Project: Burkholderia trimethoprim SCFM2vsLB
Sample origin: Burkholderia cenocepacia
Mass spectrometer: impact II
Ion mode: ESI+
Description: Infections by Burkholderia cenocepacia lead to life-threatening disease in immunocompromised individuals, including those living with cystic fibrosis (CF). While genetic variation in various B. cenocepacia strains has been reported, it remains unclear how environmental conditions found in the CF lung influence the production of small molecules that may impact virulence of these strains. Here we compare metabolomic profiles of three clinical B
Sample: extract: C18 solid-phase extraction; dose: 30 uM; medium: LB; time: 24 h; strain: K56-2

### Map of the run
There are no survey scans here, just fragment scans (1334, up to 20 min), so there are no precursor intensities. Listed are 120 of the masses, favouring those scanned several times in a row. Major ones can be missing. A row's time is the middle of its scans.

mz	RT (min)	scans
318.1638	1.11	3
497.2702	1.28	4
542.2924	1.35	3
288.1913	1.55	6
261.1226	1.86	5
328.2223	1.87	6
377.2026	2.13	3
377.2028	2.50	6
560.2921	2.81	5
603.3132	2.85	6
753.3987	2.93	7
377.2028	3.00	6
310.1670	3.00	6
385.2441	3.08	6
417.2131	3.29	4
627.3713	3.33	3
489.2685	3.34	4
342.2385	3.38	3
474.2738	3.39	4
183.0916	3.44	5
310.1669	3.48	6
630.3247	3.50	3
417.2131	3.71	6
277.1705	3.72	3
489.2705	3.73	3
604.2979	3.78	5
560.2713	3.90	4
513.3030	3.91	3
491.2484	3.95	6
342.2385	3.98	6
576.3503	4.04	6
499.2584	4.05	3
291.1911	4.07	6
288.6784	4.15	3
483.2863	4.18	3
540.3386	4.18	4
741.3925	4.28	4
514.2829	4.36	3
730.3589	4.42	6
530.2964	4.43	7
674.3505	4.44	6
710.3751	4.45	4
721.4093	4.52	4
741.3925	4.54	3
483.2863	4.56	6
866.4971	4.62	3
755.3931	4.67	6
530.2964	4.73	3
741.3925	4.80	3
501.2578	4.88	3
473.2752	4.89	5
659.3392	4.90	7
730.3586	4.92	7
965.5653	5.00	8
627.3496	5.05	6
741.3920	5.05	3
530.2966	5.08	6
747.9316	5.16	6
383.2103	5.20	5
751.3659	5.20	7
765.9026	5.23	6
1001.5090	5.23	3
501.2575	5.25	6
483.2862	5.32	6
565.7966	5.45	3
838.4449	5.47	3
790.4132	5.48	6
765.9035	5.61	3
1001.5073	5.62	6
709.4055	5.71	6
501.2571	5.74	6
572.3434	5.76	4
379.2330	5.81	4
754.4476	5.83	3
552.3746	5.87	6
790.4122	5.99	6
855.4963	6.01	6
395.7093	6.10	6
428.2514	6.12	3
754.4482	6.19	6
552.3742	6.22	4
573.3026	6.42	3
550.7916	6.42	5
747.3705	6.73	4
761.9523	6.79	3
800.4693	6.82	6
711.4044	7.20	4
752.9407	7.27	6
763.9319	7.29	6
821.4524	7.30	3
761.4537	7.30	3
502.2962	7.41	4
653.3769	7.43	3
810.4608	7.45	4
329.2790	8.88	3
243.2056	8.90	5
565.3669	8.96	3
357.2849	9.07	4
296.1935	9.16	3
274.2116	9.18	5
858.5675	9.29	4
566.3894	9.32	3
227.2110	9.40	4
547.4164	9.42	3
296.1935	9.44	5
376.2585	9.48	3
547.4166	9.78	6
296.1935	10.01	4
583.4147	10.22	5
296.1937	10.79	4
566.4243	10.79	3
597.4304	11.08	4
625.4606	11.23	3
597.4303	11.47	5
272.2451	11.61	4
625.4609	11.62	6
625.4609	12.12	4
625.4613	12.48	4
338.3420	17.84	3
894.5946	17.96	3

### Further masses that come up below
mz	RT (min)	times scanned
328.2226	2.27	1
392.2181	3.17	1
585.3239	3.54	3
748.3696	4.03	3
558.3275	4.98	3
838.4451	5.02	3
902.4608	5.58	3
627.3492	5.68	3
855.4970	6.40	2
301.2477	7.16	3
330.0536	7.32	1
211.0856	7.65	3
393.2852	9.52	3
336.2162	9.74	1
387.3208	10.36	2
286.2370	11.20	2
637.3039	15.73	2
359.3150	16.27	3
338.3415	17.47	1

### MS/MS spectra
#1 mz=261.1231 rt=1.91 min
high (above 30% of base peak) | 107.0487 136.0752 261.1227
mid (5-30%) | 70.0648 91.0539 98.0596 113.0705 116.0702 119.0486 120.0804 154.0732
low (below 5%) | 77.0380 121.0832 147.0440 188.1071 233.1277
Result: Level 3: C14H16N2O3 | [M+H]+ | cyclo(tyrosyl-prolyl) or isomer | O=C1C(Cc2ccc(O)cc2)N=C(O)C2CCCN12. Belongs to Organic acids and derivatives / Carboxylic acids and derivatives.
Annotated peaks: 261.1227 = C14H17N2O3+ precursor | 233.1277 = C13H17N2O2+ loss of CO | 188.1071 = C12H14NO+ loss of C2H3NO2 | 154.0732 = C7H10N2O2+• | 147.0440 = C9H7O2+ | 136.0752 = C8H10NO+ | 119.0486 = C8H7O+ | 113.0705 = C5H9N2O+ | 107.0487 = C7H7O+ | 98.0596 = C5H8NO+ | 70.0648 = C4H8N+

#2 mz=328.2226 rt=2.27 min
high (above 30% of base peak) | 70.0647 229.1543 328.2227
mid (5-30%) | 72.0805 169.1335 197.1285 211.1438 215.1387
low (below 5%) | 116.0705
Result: [M+H]+ of C16H29N3O4; a weak lead is Diprotin B, CC(C)CC(NC(=O)C1CCCN1C(=O)C(N)C(C)C)C(=O)O or something close to it. Likely class: Carboxylic acids and derivatives.
Chance of each structure for C16H29N3O4 [M+H]+: Diprotin B, CC(C)CC(NC(=O)C1CCCN1C(=O)C(N)C(C)C)C(=O)O: 30% | CCC(C)C(NC(=O)C1CCCN1C(=O)C(N)C(C)C)C(=O)O: 11% | none of these: 59%
Annotated peaks: 328.2227 = C16H30N3O4+ precursor | 229.1543 = C11H21N2O3+ loss of C5H9NO | 215.1387 = C10H19N2O3+ | 211.1438 = C11H19N2O2+ | 197.1285 = C10H17N2O2+ | 169.1335 = C9H17N2O+ | 72.0805 = C4H10N+ | 70.0647 = C4H8N+

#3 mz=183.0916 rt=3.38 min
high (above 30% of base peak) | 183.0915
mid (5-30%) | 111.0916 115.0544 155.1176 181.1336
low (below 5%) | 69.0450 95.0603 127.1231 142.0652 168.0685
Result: [M+H]+ of C12H10N2, probably Harman, Cc1nccc2c1[nH]c1ccccc12.

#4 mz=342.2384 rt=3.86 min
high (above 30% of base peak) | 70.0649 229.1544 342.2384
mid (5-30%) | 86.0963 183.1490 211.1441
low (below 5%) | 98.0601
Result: Neutral formula C17H31N3O4 ([M+H]+); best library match diprotin A, SMILES CCC(C)C(N)C(=O)N1CCCC1C(=O)NC(C(=O)O)C(C)CC. Isomers are not excluded. Belongs to Organic acids and derivatives / Carboxylic acids and derivatives.
Annotated peaks: 342.2384 = C17H32N3O4+ precursor | 229.1544 = C11H21N2O3+ | 211.1441 = C11H19N2O2+ | 183.1490 = C10H19N2O+ | 98.0601 = C5H8NO+ | 86.0963 = C5H12N+ | 70.0649 = C4H8N+

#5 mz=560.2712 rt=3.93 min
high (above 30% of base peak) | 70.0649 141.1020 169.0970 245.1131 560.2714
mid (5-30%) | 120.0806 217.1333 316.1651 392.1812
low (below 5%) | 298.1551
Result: Likely CC(N)C(=O)N1CCCC1C(=O)NC(Cc1ccccc1)C(=O)N1CCCC1C(=O)NC(CCC(=O)O)C(=O)O or a close isomer (C27H37N5O8, [M+H]+). Likely class: Polypeptides.
Annotated peaks: 560.2714 = C27H38N5O8+ precursor | 392.1812 = C19H26N3O6+ | 316.1651 = C17H22N3O3+ | 245.1131 = C10H17N2O5+ | 217.1333 = C13H17N2O+ | 169.0970 = C8H13N2O2+ | 141.1020 = C7H13N2O+ | 120.0806 = C8H10N+ | 70.0649 = C4H8N+

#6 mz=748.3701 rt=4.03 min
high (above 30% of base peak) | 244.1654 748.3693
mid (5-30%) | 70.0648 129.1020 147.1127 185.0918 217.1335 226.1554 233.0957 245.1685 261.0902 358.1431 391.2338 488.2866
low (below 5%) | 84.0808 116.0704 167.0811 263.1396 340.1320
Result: Likely CSCCC(NC(=O)C(N)CCC(=O)O)C(=O)N1CCCC1C(=O)NC(Cc1ccccc1)C(=O)N1CCCC1C(=O)NC(CCCCN)C(=O)O or a close isomer (C35H53N7O9S, [M+H]+). Likely class: Polypeptides.
Annotated peaks: 748.3693 = C35H54N7O9S+ precursor | 391.2338 = C20H31N4O4+ | 244.1654 = C11H22N3O3+ | 226.1554 = C11H20N3O2+ | 217.1335 = C13H17N2O+ | 185.0918 = C8H13N2O3+ | 147.1127 = C6H15N2O2+ | 129.1020 = C6H13N2O+ | 70.0648 = C4H8N+

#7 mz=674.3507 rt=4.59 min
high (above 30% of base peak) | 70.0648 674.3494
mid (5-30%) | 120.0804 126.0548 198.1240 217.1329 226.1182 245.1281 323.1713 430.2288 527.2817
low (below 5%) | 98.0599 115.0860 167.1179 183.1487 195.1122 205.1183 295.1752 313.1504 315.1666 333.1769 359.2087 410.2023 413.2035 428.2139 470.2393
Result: Likely CC(C)C(NC(=O)C(CO)NC(=O)C(CCC(N)=O)NC(=O)C1CCCN1C(=O)C1CCCN1C(=O)C(N)Cc1ccccc1)C(=O)O or a close isomer (C32H47N7O9, [M+H]+). Likely class: Polypeptides.
Annotated peaks: 674.3494 = C32H48N7O9+ precursor | 527.2817 = C23H39N6O8+ | 430.2288 = C18H32N5O7+ | 428.2139 = C18H30N5O7+ | 413.2035 = C18H29N4O7+ | 410.2023 = C18H28N5O6+ | 333.1769 = C13H25N4O6+ | 323.1713 = C15H23N4O4+ | 315.1666 = C13H23N4O5+ | 313.1504 = C13H21N4O5+ | 245.1281 = C14H17N2O2+ | 226.1182 = C10H16N3O3+ | 217.1329 = C13H17N2O+ | 205.1183 = C8H17N2O4+ | 198.1240 = C9H16N3O2+ | 195.1122 = C10H15N2O2+ | 167.1179 = C9H15N2O+ | 126.0548 = C6H8NO2+ | 120.0804 = C8H10N+ | 115.0860 = C5H11N2O+ | 98.0599 = C5H8NO+ | 70.0648 = C4H8N+

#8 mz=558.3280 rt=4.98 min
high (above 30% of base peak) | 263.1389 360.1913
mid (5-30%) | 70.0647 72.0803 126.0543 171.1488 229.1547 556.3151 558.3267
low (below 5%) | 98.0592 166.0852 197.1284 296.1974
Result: Likely CC(C)C(N)C(=O)NC(C(=O)N1CCCC1C(=O)N1CCCC1C(=O)NC(Cc1ccccc1)C(=O)O)C(C)C or a close isomer (C29H43N5O6, [M+H]+). Likely class: Polypeptides.
Annotated peaks: 558.3267 = C29H44N5O6+ precursor | 360.1913 = C19H26N3O4+ | 263.1389 = C14H19N2O3+ | 229.1547 = C11H21N2O3+ | 171.1488 = C9H19N2O+ | 126.0543 = C6H8NO2+ | 98.0592 = C5H8NO+ | 72.0803 = C4H10N+ | 70.0647 = C4H8N+

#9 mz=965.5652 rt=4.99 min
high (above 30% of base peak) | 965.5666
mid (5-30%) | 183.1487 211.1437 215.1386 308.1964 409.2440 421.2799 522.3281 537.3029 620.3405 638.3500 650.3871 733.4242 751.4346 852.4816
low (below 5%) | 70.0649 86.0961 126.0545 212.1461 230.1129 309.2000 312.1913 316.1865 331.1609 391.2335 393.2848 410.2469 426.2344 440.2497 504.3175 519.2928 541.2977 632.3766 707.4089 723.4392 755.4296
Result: [M+H]+ of C45H76N10O13; a weak lead is CCC(C)C(N)C(=O)N1CCCC1C(=O)N1CCCC1C(=O)NC(CC(C)C)C(=O)NC(C(=O)NC(CCC(N)=O)C(=O)NC(C(=O)N1CCCC1C(=O)NC(C(=O)O)C(C)C)C(C)O)C(C)O or something close to it. Likely class: Polypeptides.
Annotated peaks: 965.5666 = C45H77N10O13+ precursor | 852.4816 = C39H66N9O12+ | 312.1913 = C15H26N3O4+ | 308.1964 = C16H26N3O3+ | 230.1129 = C9H16N3O4+ | 215.1386 = C10H19N2O3+ | 211.1437 = C11H19N2O2+ | 183.1487 = C10H19N2O+ | 126.0545 = C6H8NO2+ | 86.0961 = C5H12N+ | 70.0649 = C4H8N+

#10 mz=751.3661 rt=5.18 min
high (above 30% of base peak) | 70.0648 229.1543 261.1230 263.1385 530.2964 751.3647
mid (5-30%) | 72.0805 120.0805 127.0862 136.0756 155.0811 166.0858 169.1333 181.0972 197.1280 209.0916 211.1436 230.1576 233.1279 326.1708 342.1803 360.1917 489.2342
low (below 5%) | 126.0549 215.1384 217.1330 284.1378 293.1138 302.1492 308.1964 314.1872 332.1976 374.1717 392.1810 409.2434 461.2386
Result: [M+H]+ of C38H50N6O10; a weak lead is CC(C)C(NC(=O)C1CCCN1C(=O)C(N)Cc1ccc(O)cc1)C(=O)NC(CCC(=O)O)C(=O)N1CCCC1C(=O)NC(Cc1ccccc1)C(=O)O or something close to it.
Annotated peaks: 751.3647 = C38H51N6O10+ precursor | 489.2342 = C24H33N4O7+ | 360.1917 = C19H26N3O4+ | 342.1803 = C19H24N3O3+ | 326.1708 = C15H24N3O5+ | 308.1964 = C16H26N3O3+ | 302.1492 = C16H20N3O3+ | 263.1385 = C14H19N2O3+ | 261.1230 = C14H17N2O3+ | 233.1279 = C13H17N2O2+ | 229.1543 = C11H21N2O3+ | 217.1330 = C13H17N2O+ | 215.1384 = C10H19N2O3+ | 211.1436 = C11H19N2O2+ | 209.0916 = C10H13N2O3+ | 197.1280 = C10H17N2O2+ | 181.0972 = C9H13N2O2+ | 169.1333 = C9H17N2O+ | 166.0858 = C9H12NO2+ | 155.0811 = C7H11N2O2+ | 136.0756 = C8H10NO+ | 127.0862 = C6H11N2O+ | 126.0549 = C6H8NO2+ | 120.0805 = C8H10N+ | 72.0805 = C4H10N+ | 70.0648 = C4H8N+

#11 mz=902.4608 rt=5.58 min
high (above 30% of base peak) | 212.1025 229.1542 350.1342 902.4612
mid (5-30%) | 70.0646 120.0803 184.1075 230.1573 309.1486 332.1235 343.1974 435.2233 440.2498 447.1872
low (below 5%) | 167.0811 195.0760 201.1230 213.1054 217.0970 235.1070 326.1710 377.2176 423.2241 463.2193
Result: [M+H]+ of C42H63N9O13; a weak lead is CCC(C)C(NC(=O)C1CCCN1C(=O)C(CC(N)=O)NC(=O)C1CCCN1C(=O)C(NC(=O)C(CC(=O)O)NC(=O)C(CO)NC(=O)C(N)Cc1ccccc1)C(C)CC)C(=O)O or something close to it. Likely class: Peptidomimetics.
Chance of each structure for C42H63N9O13 [M+H]+: CCC(C)C(NC(=O)C1CCCN1C(=O)C(CC(N)=O)NC(=O)C1CCCN1C(=O)C(NC(=O)C(CC(=O)O)NC(=O)C(CO)NC(=O)C(N)Cc1ccccc1)C(C)CC)C(=O)O: 15% | none of these: 85%
Annotated peaks: 902.4612 = C42H64N9O13+ precursor | 350.1342 = C16H20N3O6+ | 332.1235 = C16H18N3O5+ | 309.1486 = C20H21O3+ | 229.1542 = C11H21N2O3+ | 212.1025 = C9H14N3O3+ | 201.1230 = C9H17N2O3+ | 195.0760 = C9H11N2O3+ | 184.1075 = C8H14N3O2+ | 167.0811 = C8H11N2O2+ | 120.0803 = C8H10N+ | 70.0646 = C4H8N+

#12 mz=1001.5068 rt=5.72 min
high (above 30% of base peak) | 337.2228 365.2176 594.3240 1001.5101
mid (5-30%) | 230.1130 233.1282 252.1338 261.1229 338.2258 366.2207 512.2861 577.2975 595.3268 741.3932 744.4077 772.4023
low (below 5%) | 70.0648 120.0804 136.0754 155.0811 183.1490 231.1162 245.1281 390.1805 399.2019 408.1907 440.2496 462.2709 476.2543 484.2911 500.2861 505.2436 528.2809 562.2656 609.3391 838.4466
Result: [M+H]+ of C50H68N10O12; a weak lead is CCC(C)C(NC(=O)C1CCCN1C(=O)CNC(=O)C1CCCN1C(=O)C(Cc1ccccc1)NC(=O)C1CCCN1C(=O)C(N)Cc1ccc(O)cc1)C(=O)N1CCCC1C(=O)NC(CC(N)=O)C(=O)O or something close to it. Likely class: Carboxylic acids and derivatives.
Chance of each structure for C50H68N10O12 [M+H]+: CCC(C)C(NC(=O)C1CCCN1C(=O)CNC(=O)C1CCCN1C(=O)C(Cc1ccccc1)NC(=O)C1CCCN1C(=O)C(N)Cc1ccc(O)cc1)C(=O)N1CCCC1C(=O)NC(CC(N)=O)C(=O)O: 38% | none of these: 62%
Annotated peaks: 1001.5101 = C50H69N10O12+ precursor | 408.1907 = C23H26N3O4+ | 390.1805 = C23H24N3O3+ | 261.1229 = C14H17N2O3+ | 252.1338 = C12H18N3O3+ | 245.1281 = C14H17N2O2+ | 233.1282 = C13H17N2O2+ | 230.1130 = C9H16N3O4+ | 183.1490 = C10H19N2O+ | 155.0811 = C7H11N2O2+ | 136.0754 = C8H10NO+ | 120.0804 = C8H10N+ | 70.0648 = C4H8N+

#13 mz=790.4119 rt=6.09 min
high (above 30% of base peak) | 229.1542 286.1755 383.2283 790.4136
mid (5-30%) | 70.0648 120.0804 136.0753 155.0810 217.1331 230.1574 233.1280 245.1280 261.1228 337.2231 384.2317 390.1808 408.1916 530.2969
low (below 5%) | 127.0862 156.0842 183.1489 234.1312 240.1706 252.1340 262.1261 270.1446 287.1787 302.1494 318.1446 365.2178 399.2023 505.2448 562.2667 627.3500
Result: Likely CCC(C)C(NC(=O)C1CCCN1C(=O)CNC(=O)C1CCCN1C(=O)C(Cc1ccccc1)NC(=O)C1CCCN1C(=O)C(N)Cc1ccc(O)cc1)C(=O)O or a close isomer (C41H55N7O9, [M+H]+).
Annotated peaks: 790.4136 = C41H56N7O9+ precursor | 530.2969 = C27H40N5O6+ | 505.2448 = C28H33N4O5+ | 390.1808 = C23H24N3O3+ | 337.2231 = C17H29N4O3+ | 286.1755 = C13H24N3O4+ | 270.1446 = C12H20N3O4+ | 261.1228 = C14H17N2O3+ | 252.1340 = C12H18N3O3+ | 245.1280 = C14H17N2O2+ | 233.1280 = C13H17N2O2+ | 229.1542 = C11H21N2O3+ | 217.1331 = C13H17N2O+ | 155.0810 = C7H11N2O2+ | 136.0753 = C8H10NO+ | 127.0862 = C6H11N2O+ | 120.0804 = C8H10N+ | 70.0648 = C4H8N+

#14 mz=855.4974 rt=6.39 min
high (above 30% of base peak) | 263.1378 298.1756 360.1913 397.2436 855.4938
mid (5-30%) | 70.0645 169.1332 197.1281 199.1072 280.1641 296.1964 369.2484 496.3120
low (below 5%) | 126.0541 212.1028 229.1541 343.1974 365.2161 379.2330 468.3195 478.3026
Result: [M+H]+ of C43H66N8O10; a weak lead is CC(C)C(NC(=O)C(NC(=O)C1CCCN1C(=O)C(N)C(C)O)C(C)C)C(=O)NC(C(=O)N1CCCC1C(=O)N1CCCC1C(=O)NC(Cc1ccccc1)C(=O)O)C(C)C or something close to it. Likely class: Polypeptides.
Annotated peaks: 855.4938 = C43H67N8O10+ precursor | 298.1756 = C14H24N3O4+ | 296.1964 = C15H26N3O3+ | 229.1541 = C11H21N2O3+ | 199.1072 = C9H15N2O3+ | 197.1281 = C10H17N2O2+ | 169.1332 = C9H17N2O+ | 70.0645 = C4H8N+

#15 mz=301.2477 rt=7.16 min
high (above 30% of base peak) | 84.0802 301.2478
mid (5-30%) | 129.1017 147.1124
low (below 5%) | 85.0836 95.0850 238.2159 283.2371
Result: Level 3: C16H32N2O3 | [M+H]+ | Lys-C10:0 or isomer | C(=O)(O)C(CCCCN)NC(=O)CCCCCCCCC The spectrum does not separate it from C10:0 N-Acyl Lysine (CCCCCCCCCC(=O)NCCCCC(N)C(=O)O).
Annotated peaks: 301.2478 = C16H33N2O3+ precursor | 283.2371 = C16H31N2O2+ loss of H2O | 238.2159 = C15H28NO+ loss of CH5NO2 | 147.1124 = C6H15N2O2+ | 129.1017 = C6H13N2O+ | 95.0850 = C7H11+ | 84.0802 = C5H10N+

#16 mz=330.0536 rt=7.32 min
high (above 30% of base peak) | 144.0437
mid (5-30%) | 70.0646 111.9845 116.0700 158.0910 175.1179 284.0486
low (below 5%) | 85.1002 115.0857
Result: Tentatively Indolokine A3, O=C(O)CNC(=O)c1csc(C(=O)c2c[nH]c3ccccc23)n1 (C15H11N3O4S, [M+H]+). Likely class: Carboxylic acids and derivatives.
Chance of each structure for C15H11N3O4S [M+H]+: Indolokine A3, O=C(O)CNC(=O)c1csc(C(=O)c2c[nH]c3ccccc23)n1: 67% | none of these: 33%
Annotated peaks: 284.0486 = C14H10N3O2S+ loss of CH2O2 | 144.0437 = C9H6NO+ | 111.9845 = C4H2NOS+

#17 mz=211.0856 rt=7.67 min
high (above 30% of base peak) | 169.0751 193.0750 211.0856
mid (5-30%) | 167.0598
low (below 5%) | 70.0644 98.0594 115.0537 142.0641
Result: Best structure, with high confidence: 1-acetyl beta carboline, CC(=O)c1nccc2c1[nH]c1ccccc12 (C13H10N2O, [M+H]+). Likely class: Harmala alkaloids.
Chance of each structure for C13H10N2O [M+H]+: 1-acetyl beta carboline, CC(=O)c1nccc2c1[nH]c1ccccc12: 93% | none of these: 7%
Annotated peaks: 211.0856 = C13H11N2O+ precursor | 193.0750 = C13H9N2+ loss of H2O | 169.0751 = C11H9N2+ loss of C2H2O | 167.0598 = C11H7N2+ loss of C2H4O | 115.0537 = C9H7+ loss of C4H4N2O

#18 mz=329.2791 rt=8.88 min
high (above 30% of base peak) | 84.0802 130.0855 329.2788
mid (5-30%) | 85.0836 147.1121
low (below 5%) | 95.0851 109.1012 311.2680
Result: [M+H]+ of C18H36N2O3; a weak lead is Lauroyl Lysine, CCCCCCCCCCCC(=O)NCCCCC(N)C(=O)O or something close to it. Likely class: Carboxylic acids and derivatives.
Annotated peaks: 329.2788 = C18H37N2O3+ precursor | 147.1121 = C6H15N2O2+ | 130.0855 = C6H12NO2+ | 95.0851 = C7H11+ | 84.0802 = C5H10N+

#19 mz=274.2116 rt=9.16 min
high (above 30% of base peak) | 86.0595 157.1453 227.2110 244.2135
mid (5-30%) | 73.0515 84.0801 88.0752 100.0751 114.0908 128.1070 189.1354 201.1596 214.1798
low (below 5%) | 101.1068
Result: [M+H]+, C13H27N3O3, CCCCCCCC(=O)NCC(C(C)C)[N+]([O-])=NO, Fragin [level 2]. Belongs to Organic nitrogen compounds > Organonitrogen compounds.
Annotated peaks: 214.1798 = C12H24NO2+ loss of CH4N2O | 201.1596 = C10H21N2O2+ loss of C3H7NO | 128.1070 = C7H14NO+ | 114.0908 = C6H12NO+ | 101.1068 = C5H13N2+ | 100.0751 = C5H10NO+ | 88.0752 = C4H10NO+ | 86.0595 = C4H8NO+ | 84.0801 = C5H10N+

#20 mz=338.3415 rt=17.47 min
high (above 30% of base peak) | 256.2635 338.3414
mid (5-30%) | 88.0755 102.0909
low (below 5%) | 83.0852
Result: Likely N-cyclohexylhexadecanamide, CCCCCCCCCCCCCCCC(=O)NC1CCCCC1 or a close isomer (C22H43NO, [M+H]+). Likely class: Fatty Acyls.
Annotated peaks: 338.3414 = C22H44NO+ precursor | 256.2635 = C16H34NO+ loss of C6H10 | 102.0909 = C5H12NO+ | 88.0755 = C4H10NO+

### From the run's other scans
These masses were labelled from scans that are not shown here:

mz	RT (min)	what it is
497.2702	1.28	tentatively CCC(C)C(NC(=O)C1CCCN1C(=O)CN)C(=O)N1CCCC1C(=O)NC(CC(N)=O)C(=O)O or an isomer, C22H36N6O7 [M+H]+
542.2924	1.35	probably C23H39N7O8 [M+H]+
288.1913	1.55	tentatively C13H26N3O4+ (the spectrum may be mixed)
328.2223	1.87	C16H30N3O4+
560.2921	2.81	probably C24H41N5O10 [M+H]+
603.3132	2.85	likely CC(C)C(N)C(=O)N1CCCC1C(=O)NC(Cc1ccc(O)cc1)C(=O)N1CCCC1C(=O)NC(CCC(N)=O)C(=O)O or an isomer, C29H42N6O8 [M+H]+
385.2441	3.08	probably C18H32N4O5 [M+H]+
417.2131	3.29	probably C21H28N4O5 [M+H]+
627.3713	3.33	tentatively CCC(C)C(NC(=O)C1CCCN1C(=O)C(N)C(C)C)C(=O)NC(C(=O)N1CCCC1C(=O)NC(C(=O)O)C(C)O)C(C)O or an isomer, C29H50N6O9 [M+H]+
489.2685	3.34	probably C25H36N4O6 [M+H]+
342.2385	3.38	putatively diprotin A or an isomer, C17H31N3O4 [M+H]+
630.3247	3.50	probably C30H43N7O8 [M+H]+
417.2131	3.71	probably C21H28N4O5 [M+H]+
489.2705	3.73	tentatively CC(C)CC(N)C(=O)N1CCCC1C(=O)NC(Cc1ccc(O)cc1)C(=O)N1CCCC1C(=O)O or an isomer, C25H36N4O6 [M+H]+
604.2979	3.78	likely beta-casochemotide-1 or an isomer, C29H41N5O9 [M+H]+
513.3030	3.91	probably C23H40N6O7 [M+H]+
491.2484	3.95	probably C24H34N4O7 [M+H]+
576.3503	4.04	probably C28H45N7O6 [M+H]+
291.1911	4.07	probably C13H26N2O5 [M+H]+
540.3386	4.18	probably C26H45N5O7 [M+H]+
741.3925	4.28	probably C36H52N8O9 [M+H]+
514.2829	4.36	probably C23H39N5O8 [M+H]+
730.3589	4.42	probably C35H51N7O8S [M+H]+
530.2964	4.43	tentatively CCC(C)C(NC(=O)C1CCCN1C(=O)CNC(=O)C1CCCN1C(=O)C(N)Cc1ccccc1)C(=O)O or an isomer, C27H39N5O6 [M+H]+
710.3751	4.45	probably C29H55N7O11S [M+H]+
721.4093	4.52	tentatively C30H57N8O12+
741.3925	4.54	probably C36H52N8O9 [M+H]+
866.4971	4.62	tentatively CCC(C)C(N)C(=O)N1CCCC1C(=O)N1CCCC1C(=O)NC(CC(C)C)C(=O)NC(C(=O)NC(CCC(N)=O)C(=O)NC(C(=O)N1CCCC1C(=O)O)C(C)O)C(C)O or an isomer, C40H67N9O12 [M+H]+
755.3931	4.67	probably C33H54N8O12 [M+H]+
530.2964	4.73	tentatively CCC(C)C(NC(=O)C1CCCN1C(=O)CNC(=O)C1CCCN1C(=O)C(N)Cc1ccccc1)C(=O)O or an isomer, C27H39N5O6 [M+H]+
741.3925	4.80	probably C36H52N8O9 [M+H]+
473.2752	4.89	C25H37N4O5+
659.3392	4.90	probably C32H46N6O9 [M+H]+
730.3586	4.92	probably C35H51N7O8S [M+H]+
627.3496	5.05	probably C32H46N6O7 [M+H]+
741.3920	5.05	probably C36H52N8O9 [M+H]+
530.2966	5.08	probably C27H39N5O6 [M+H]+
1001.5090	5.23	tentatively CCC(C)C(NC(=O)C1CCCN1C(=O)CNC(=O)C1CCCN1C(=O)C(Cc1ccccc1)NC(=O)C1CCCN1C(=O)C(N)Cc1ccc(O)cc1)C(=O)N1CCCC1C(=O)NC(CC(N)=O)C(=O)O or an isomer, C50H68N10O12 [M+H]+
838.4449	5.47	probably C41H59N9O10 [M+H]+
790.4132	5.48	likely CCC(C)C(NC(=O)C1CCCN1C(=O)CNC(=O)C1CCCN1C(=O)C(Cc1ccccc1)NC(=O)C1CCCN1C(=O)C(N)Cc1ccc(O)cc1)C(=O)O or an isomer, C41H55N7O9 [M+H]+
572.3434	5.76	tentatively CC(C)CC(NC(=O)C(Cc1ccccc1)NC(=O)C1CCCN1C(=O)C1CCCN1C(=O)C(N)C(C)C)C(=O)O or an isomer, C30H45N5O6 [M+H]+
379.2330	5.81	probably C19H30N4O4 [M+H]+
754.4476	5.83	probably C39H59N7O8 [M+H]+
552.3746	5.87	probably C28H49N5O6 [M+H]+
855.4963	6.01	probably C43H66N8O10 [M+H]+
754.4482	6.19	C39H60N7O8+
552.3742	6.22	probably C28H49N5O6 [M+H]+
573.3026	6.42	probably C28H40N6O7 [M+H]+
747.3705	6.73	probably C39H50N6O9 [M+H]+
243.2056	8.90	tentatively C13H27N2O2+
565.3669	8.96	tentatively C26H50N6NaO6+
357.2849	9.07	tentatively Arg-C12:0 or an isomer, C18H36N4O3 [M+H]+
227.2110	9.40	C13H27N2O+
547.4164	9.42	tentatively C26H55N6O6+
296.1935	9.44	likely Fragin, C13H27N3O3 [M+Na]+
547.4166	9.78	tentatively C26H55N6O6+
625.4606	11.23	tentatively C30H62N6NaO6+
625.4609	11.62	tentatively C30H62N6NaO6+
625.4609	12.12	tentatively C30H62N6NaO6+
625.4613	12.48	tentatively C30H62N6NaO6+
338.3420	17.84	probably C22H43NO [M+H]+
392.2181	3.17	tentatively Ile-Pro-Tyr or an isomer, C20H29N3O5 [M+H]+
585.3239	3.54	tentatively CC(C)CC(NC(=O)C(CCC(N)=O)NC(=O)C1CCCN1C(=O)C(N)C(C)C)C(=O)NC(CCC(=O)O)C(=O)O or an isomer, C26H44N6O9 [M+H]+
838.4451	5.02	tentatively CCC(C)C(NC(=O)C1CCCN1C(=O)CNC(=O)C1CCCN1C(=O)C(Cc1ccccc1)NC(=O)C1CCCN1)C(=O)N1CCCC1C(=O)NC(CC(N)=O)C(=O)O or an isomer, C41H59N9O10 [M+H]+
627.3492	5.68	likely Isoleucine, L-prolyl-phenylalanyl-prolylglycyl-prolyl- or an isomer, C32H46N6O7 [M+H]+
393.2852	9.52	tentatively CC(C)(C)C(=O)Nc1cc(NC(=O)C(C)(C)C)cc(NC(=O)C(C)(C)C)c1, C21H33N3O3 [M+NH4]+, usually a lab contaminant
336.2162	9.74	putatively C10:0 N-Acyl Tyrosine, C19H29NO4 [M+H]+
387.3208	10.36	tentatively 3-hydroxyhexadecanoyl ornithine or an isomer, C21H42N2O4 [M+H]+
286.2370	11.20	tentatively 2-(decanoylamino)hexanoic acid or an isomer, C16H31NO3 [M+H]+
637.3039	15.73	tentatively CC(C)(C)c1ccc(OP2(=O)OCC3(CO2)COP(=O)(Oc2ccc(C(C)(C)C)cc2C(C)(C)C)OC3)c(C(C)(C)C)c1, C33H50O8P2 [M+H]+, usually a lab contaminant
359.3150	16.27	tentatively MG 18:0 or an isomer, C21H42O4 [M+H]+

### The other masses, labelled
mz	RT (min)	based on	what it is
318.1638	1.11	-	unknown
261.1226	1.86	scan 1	tentatively cyclo(tyrosyl-prolyl) or an isomer, C14H16N2O3 [M+H]+
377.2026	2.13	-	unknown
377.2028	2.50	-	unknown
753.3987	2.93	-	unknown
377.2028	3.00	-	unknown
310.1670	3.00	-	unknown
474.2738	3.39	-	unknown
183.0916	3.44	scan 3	likely Harman, C12H10N2 [M+H]+
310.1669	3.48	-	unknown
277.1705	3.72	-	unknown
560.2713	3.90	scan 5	likely CC(N)C(=O)N1CCCC1C(=O)NC(Cc1ccccc1)C(=O)N1CCCC1C(=O)NC(CCC(=O)O)C(=O)O or an isomer, C27H37N5O8 [M+H]+
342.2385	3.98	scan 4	putatively diprotin A or an isomer, C17H31N3O4 [M+H]+
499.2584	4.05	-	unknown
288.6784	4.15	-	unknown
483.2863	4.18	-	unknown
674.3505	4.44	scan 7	likely CC(C)C(NC(=O)C(CO)NC(=O)C(CCC(N)=O)NC(=O)C1CCCN1C(=O)C1CCCN1C(=O)C(N)Cc1ccccc1)C(=O)O or an isomer, C32H47N7O9 [M+H]+
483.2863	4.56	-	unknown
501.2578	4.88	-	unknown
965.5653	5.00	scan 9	tentatively CCC(C)C(N)C(=O)N1CCCC1C(=O)N1CCCC1C(=O)NC(CC(C)C)C(=O)NC(C(=O)NC(CCC(N)=O)C(=O)NC(C(=O)N1CCCC1C(=O)NC(C(=O)O)C(C)C)C(C)O)C(C)O or an isomer, C45H76N10O13 [M+H]+
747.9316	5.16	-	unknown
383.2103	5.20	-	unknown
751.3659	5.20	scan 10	tentatively CC(C)C(NC(=O)C1CCCN1C(=O)C(N)Cc1ccc(O)cc1)C(=O)NC(CCC(=O)O)C(=O)N1CCCC1C(=O)NC(Cc1ccccc1)C(=O)O or an isomer, C38H50N6O10 [M+H]+
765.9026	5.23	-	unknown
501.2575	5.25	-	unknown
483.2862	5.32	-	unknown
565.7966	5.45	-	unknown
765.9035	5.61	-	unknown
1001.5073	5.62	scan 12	tentatively CCC(C)C(NC(=O)C1CCCN1C(=O)CNC(=O)C1CCCN1C(=O)C(Cc1ccccc1)NC(=O)C1CCCN1C(=O)C(N)Cc1ccc(O)cc1)C(=O)N1CCCC1C(=O)NC(CC(N)=O)C(=O)O or an isomer, C50H68N10O12 [M+H]+
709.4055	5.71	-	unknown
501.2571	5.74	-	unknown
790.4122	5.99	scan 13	likely CCC(C)C(NC(=O)C1CCCN1C(=O)CNC(=O)C1CCCN1C(=O)C(Cc1ccccc1)NC(=O)C1CCCN1C(=O)C(N)Cc1ccc(O)cc1)C(=O)O or an isomer, C41H55N7O9 [M+H]+
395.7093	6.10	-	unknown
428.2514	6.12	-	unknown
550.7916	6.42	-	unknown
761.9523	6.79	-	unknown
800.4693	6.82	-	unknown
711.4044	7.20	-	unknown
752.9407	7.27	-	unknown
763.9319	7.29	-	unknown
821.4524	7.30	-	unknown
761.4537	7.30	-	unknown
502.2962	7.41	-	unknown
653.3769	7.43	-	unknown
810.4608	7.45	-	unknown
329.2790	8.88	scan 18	tentatively Lauroyl Lysine or an isomer, C18H36N2O3 [M+H]+
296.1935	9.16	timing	probably [M+Na]+ of the molecule that gives 274.2116 (putatively Fragin)
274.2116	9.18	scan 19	putatively Fragin, C13H27N3O3 [M+H]+
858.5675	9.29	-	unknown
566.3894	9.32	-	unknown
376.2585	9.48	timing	probably [M+H]+ of the molecule that gives 393.2852 (C21H33N3O3), usually a lab contaminant
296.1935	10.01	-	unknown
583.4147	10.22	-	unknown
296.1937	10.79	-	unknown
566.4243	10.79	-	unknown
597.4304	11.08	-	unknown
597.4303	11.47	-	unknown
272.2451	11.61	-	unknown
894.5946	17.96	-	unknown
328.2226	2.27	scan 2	tentatively Diprotin B or an isomer, C16H29N3O4 [M+H]+
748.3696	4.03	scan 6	likely CSCCC(NC(=O)C(N)CCC(=O)O)C(=O)N1CCCC1C(=O)NC(Cc1ccccc1)C(=O)N1CCCC1C(=O)NC(CCCCN)C(=O)O or an isomer, C35H53N7O9S [M+H]+
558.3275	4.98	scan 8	likely CC(C)C(N)C(=O)NC(C(=O)N1CCCC1C(=O)N1CCCC1C(=O)NC(Cc1ccccc1)C(=O)O)C(C)C or an isomer, C29H43N5O6 [M+H]+
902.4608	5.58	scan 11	tentatively CCC(C)C(NC(=O)C1CCCN1C(=O)C(CC(N)=O)NC(=O)C1CCCN1C(=O)C(NC(=O)C(CC(=O)O)NC(=O)C(CO)NC(=O)C(N)Cc1ccccc1)C(C)CC)C(=O)O or an isomer, C42H63N9O13 [M+H]+
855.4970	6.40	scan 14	tentatively CC(C)C(NC(=O)C(NC(=O)C1CCCN1C(=O)C(N)C(C)O)C(C)C)C(=O)NC(C(=O)N1CCCC1C(=O)N1CCCC1C(=O)NC(Cc1ccccc1)C(=O)O)C(C)C or an isomer, C43H66N8O10 [M+H]+
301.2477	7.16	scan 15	tentatively Lys-C10:0 or an isomer, C16H32N2O3 [M+H]+
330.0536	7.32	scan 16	tentatively Indolokine A3, C15H11N3O4S [M+H]+
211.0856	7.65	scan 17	1-acetyl beta carboline, C13H10N2O [M+H]+
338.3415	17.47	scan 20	likely N-cyclohexylhexadecanamide or an isomer, C22H43NO [M+H]+, usually a lab contaminant

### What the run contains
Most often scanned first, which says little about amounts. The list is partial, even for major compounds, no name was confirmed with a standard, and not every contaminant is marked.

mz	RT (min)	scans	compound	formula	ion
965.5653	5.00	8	tentatively CCC(C)C(N)C(=O)N1CCCC1C(=O)N1CCCC1C(=O)NC(CC(C)C)C(=O)NC(C(=O)NC(CCC(N)=O)C(=O)NC(C(=O)N1CCCC1C(=O)NC(C(=O)O)C(C)C)C(C)O)C(C)O or an isomer	C45H76N10O13	[M+H]+
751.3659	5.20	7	tentatively CC(C)C(NC(=O)C1CCCN1C(=O)C(N)Cc1ccc(O)cc1)C(=O)NC(CCC(=O)O)C(=O)N1CCCC1C(=O)NC(Cc1ccccc1)C(=O)O or an isomer	C38H50N6O10	[M+H]+
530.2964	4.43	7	tentatively CCC(C)C(NC(=O)C1CCCN1C(=O)CNC(=O)C1CCCN1C(=O)C(N)Cc1ccccc1)C(=O)O or an isomer	C27H39N5O6	[M+H]+
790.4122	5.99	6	likely CCC(C)C(NC(=O)C1CCCN1C(=O)CNC(=O)C1CCCN1C(=O)C(Cc1ccccc1)NC(=O)C1CCCN1C(=O)C(N)Cc1ccc(O)cc1)C(=O)O or an isomer	C41H55N7O9	[M+H]+
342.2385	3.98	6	putatively diprotin A or an isomer	C17H31N3O4	[M+H]+
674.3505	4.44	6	likely CC(C)C(NC(=O)C(CO)NC(=O)C(CCC(N)=O)NC(=O)C1CCCN1C(=O)C1CCCN1C(=O)C(N)Cc1ccccc1)C(=O)O or an isomer	C32H47N7O9	[M+H]+
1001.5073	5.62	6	tentatively CCC(C)C(NC(=O)C1CCCN1C(=O)CNC(=O)C1CCCN1C(=O)C(Cc1ccccc1)NC(=O)C1CCCN1C(=O)C(N)Cc1ccc(O)cc1)C(=O)N1CCCC1C(=O)NC(CC(N)=O)C(=O)O or an isomer	C50H68N10O12	[M+H]+
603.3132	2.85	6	likely CC(C)C(N)C(=O)N1CCCC1C(=O)NC(Cc1ccc(O)cc1)C(=O)N1CCCC1C(=O)NC(CCC(N)=O)C(=O)O or an isomer	C29H42N6O8	[M+H]+
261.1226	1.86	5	tentatively cyclo(tyrosyl-prolyl) or an isomer	C14H16N2O3	[M+H]+
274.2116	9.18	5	putatively Fragin	C13H27N3O3	[M+H]+
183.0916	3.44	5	likely Harman	C12H10N2	[M+H]+
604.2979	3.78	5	likely beta-casochemotide-1 or an isomer	C29H41N5O9	[M+H]+
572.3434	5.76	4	tentatively CC(C)CC(NC(=O)C(Cc1ccccc1)NC(=O)C1CCCN1C(=O)C1CCCN1C(=O)C(N)C(C)C)C(=O)O or an isomer	C30H45N5O6	[M+H]+
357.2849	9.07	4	tentatively Arg-C12:0 or an isomer	C18H36N4O3	[M+H]+
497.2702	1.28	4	tentatively CCC(C)C(NC(=O)C1CCCN1C(=O)CN)C(=O)N1CCCC1C(=O)NC(CC(N)=O)C(=O)O or an isomer	C22H36N6O7	[M+H]+
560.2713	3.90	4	likely CC(N)C(=O)N1CCCC1C(=O)NC(Cc1ccccc1)C(=O)N1CCCC1C(=O)NC(CCC(=O)O)C(=O)O or an isomer	C27H37N5O8	[M+H]+
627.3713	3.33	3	tentatively CCC(C)C(NC(=O)C1CCCN1C(=O)C(N)C(C)C)C(=O)NC(C(=O)N1CCCC1C(=O)NC(C(=O)O)C(C)O)C(C)O or an isomer	C29H50N6O9	[M+H]+
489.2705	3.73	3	tentatively CC(C)CC(N)C(=O)N1CCCC1C(=O)NC(Cc1ccc(O)cc1)C(=O)N1CCCC1C(=O)O or an isomer	C25H36N4O6	[M+H]+
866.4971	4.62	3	tentatively CCC(C)C(N)C(=O)N1CCCC1C(=O)N1CCCC1C(=O)NC(CC(C)C)C(=O)NC(C(=O)NC(CCC(N)=O)C(=O)NC(C(=O)N1CCCC1C(=O)O)C(C)O)C(C)O or an isomer	C40H67N9O12	[M+H]+
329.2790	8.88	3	tentatively Lauroyl Lysine or an isomer	C18H36N2O3	[M+H]+
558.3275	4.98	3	likely CC(C)C(N)C(=O)NC(C(=O)N1CCCC1C(=O)N1CCCC1C(=O)NC(Cc1ccccc1)C(=O)O)C(C)C or an isomer	C29H43N5O6	[M+H]+
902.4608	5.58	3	tentatively CCC(C)C(NC(=O)C1CCCN1C(=O)C(CC(N)=O)NC(=O)C1CCCN1C(=O)C(NC(=O)C(CC(=O)O)NC(=O)C(CO)NC(=O)C(N)Cc1ccccc1)C(C)CC)C(=O)O or an isomer	C42H63N9O13	[M+H]+
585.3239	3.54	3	tentatively CC(C)CC(NC(=O)C(CCC(N)=O)NC(=O)C1CCCN1C(=O)C(N)C(C)C)C(=O)NC(CCC(=O)O)C(=O)O or an isomer	C26H44N6O9	[M+H]+
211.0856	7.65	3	1-acetyl beta carboline	C13H10N2O	[M+H]+
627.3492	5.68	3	likely Isoleucine, L-prolyl-phenylalanyl-prolylglycyl-prolyl- or an isomer	C32H46N6O7	[M+H]+
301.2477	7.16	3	tentatively Lys-C10:0 or an isomer	C16H32N2O3	[M+H]+
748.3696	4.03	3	likely CSCCC(NC(=O)C(N)CCC(=O)O)C(=O)N1CCCC1C(=O)NC(Cc1ccccc1)C(=O)N1CCCC1C(=O)NC(CCCCN)C(=O)O or an isomer	C35H53N7O9S	[M+H]+
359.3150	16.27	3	tentatively MG 18:0 or an isomer	C21H42O4	[M+H]+
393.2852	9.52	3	tentatively CC(C)(C)C(=O)Nc1cc(NC(=O)C(C)(C)C)cc(NC(=O)C(C)(C)C)c1, usually a lab contaminant	C21H33N3O3	[M+NH4]+
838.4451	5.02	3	tentatively CCC(C)C(NC(=O)C1CCCN1C(=O)CNC(=O)C1CCCN1C(=O)C(Cc1ccccc1)NC(=O)C1CCCN1)C(=O)N1CCCC1C(=O)NC(CC(N)=O)C(=O)O or an isomer	C41H59N9O10	[M+H]+
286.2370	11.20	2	tentatively 2-(decanoylamino)hexanoic acid or an isomer	C16H31NO3	[M+H]+
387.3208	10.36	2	tentatively 3-hydroxyhexadecanoyl ornithine or an isomer	C21H42N2O4	[M+H]+
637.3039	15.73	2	tentatively CC(C)(C)c1ccc(OP2(=O)OCC3(CO2)COP(=O)(Oc2ccc(C(C)(C)C)cc2C(C)(C)C)OC3)c(C(C)(C)C)c1, usually a lab contaminant	C33H50O8P2	[M+H]+
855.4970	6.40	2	tentatively CC(C)C(NC(=O)C(NC(=O)C1CCCN1C(=O)C(N)C(C)O)C(C)C)C(=O)NC(C(=O)N1CCCC1C(=O)N1CCCC1C(=O)NC(Cc1ccccc1)C(=O)O)C(C)C or an isomer	C43H66N8O10	[M+H]+
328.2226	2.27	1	tentatively Diprotin B or an isomer	C16H29N3O4	[M+H]+
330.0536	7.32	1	tentatively Indolokine A3	C15H11N3O4S	[M+H]+
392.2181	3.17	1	tentatively Ile-Pro-Tyr or an isomer	C20H29N3O5	[M+H]+
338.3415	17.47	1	likely N-cyclohexylhexadecanamide or an isomer, usually a lab contaminant	C22H43NO	[M+H]+
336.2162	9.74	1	putatively C10:0 N-Acyl Tyrosine	C19H29NO4	[M+H]+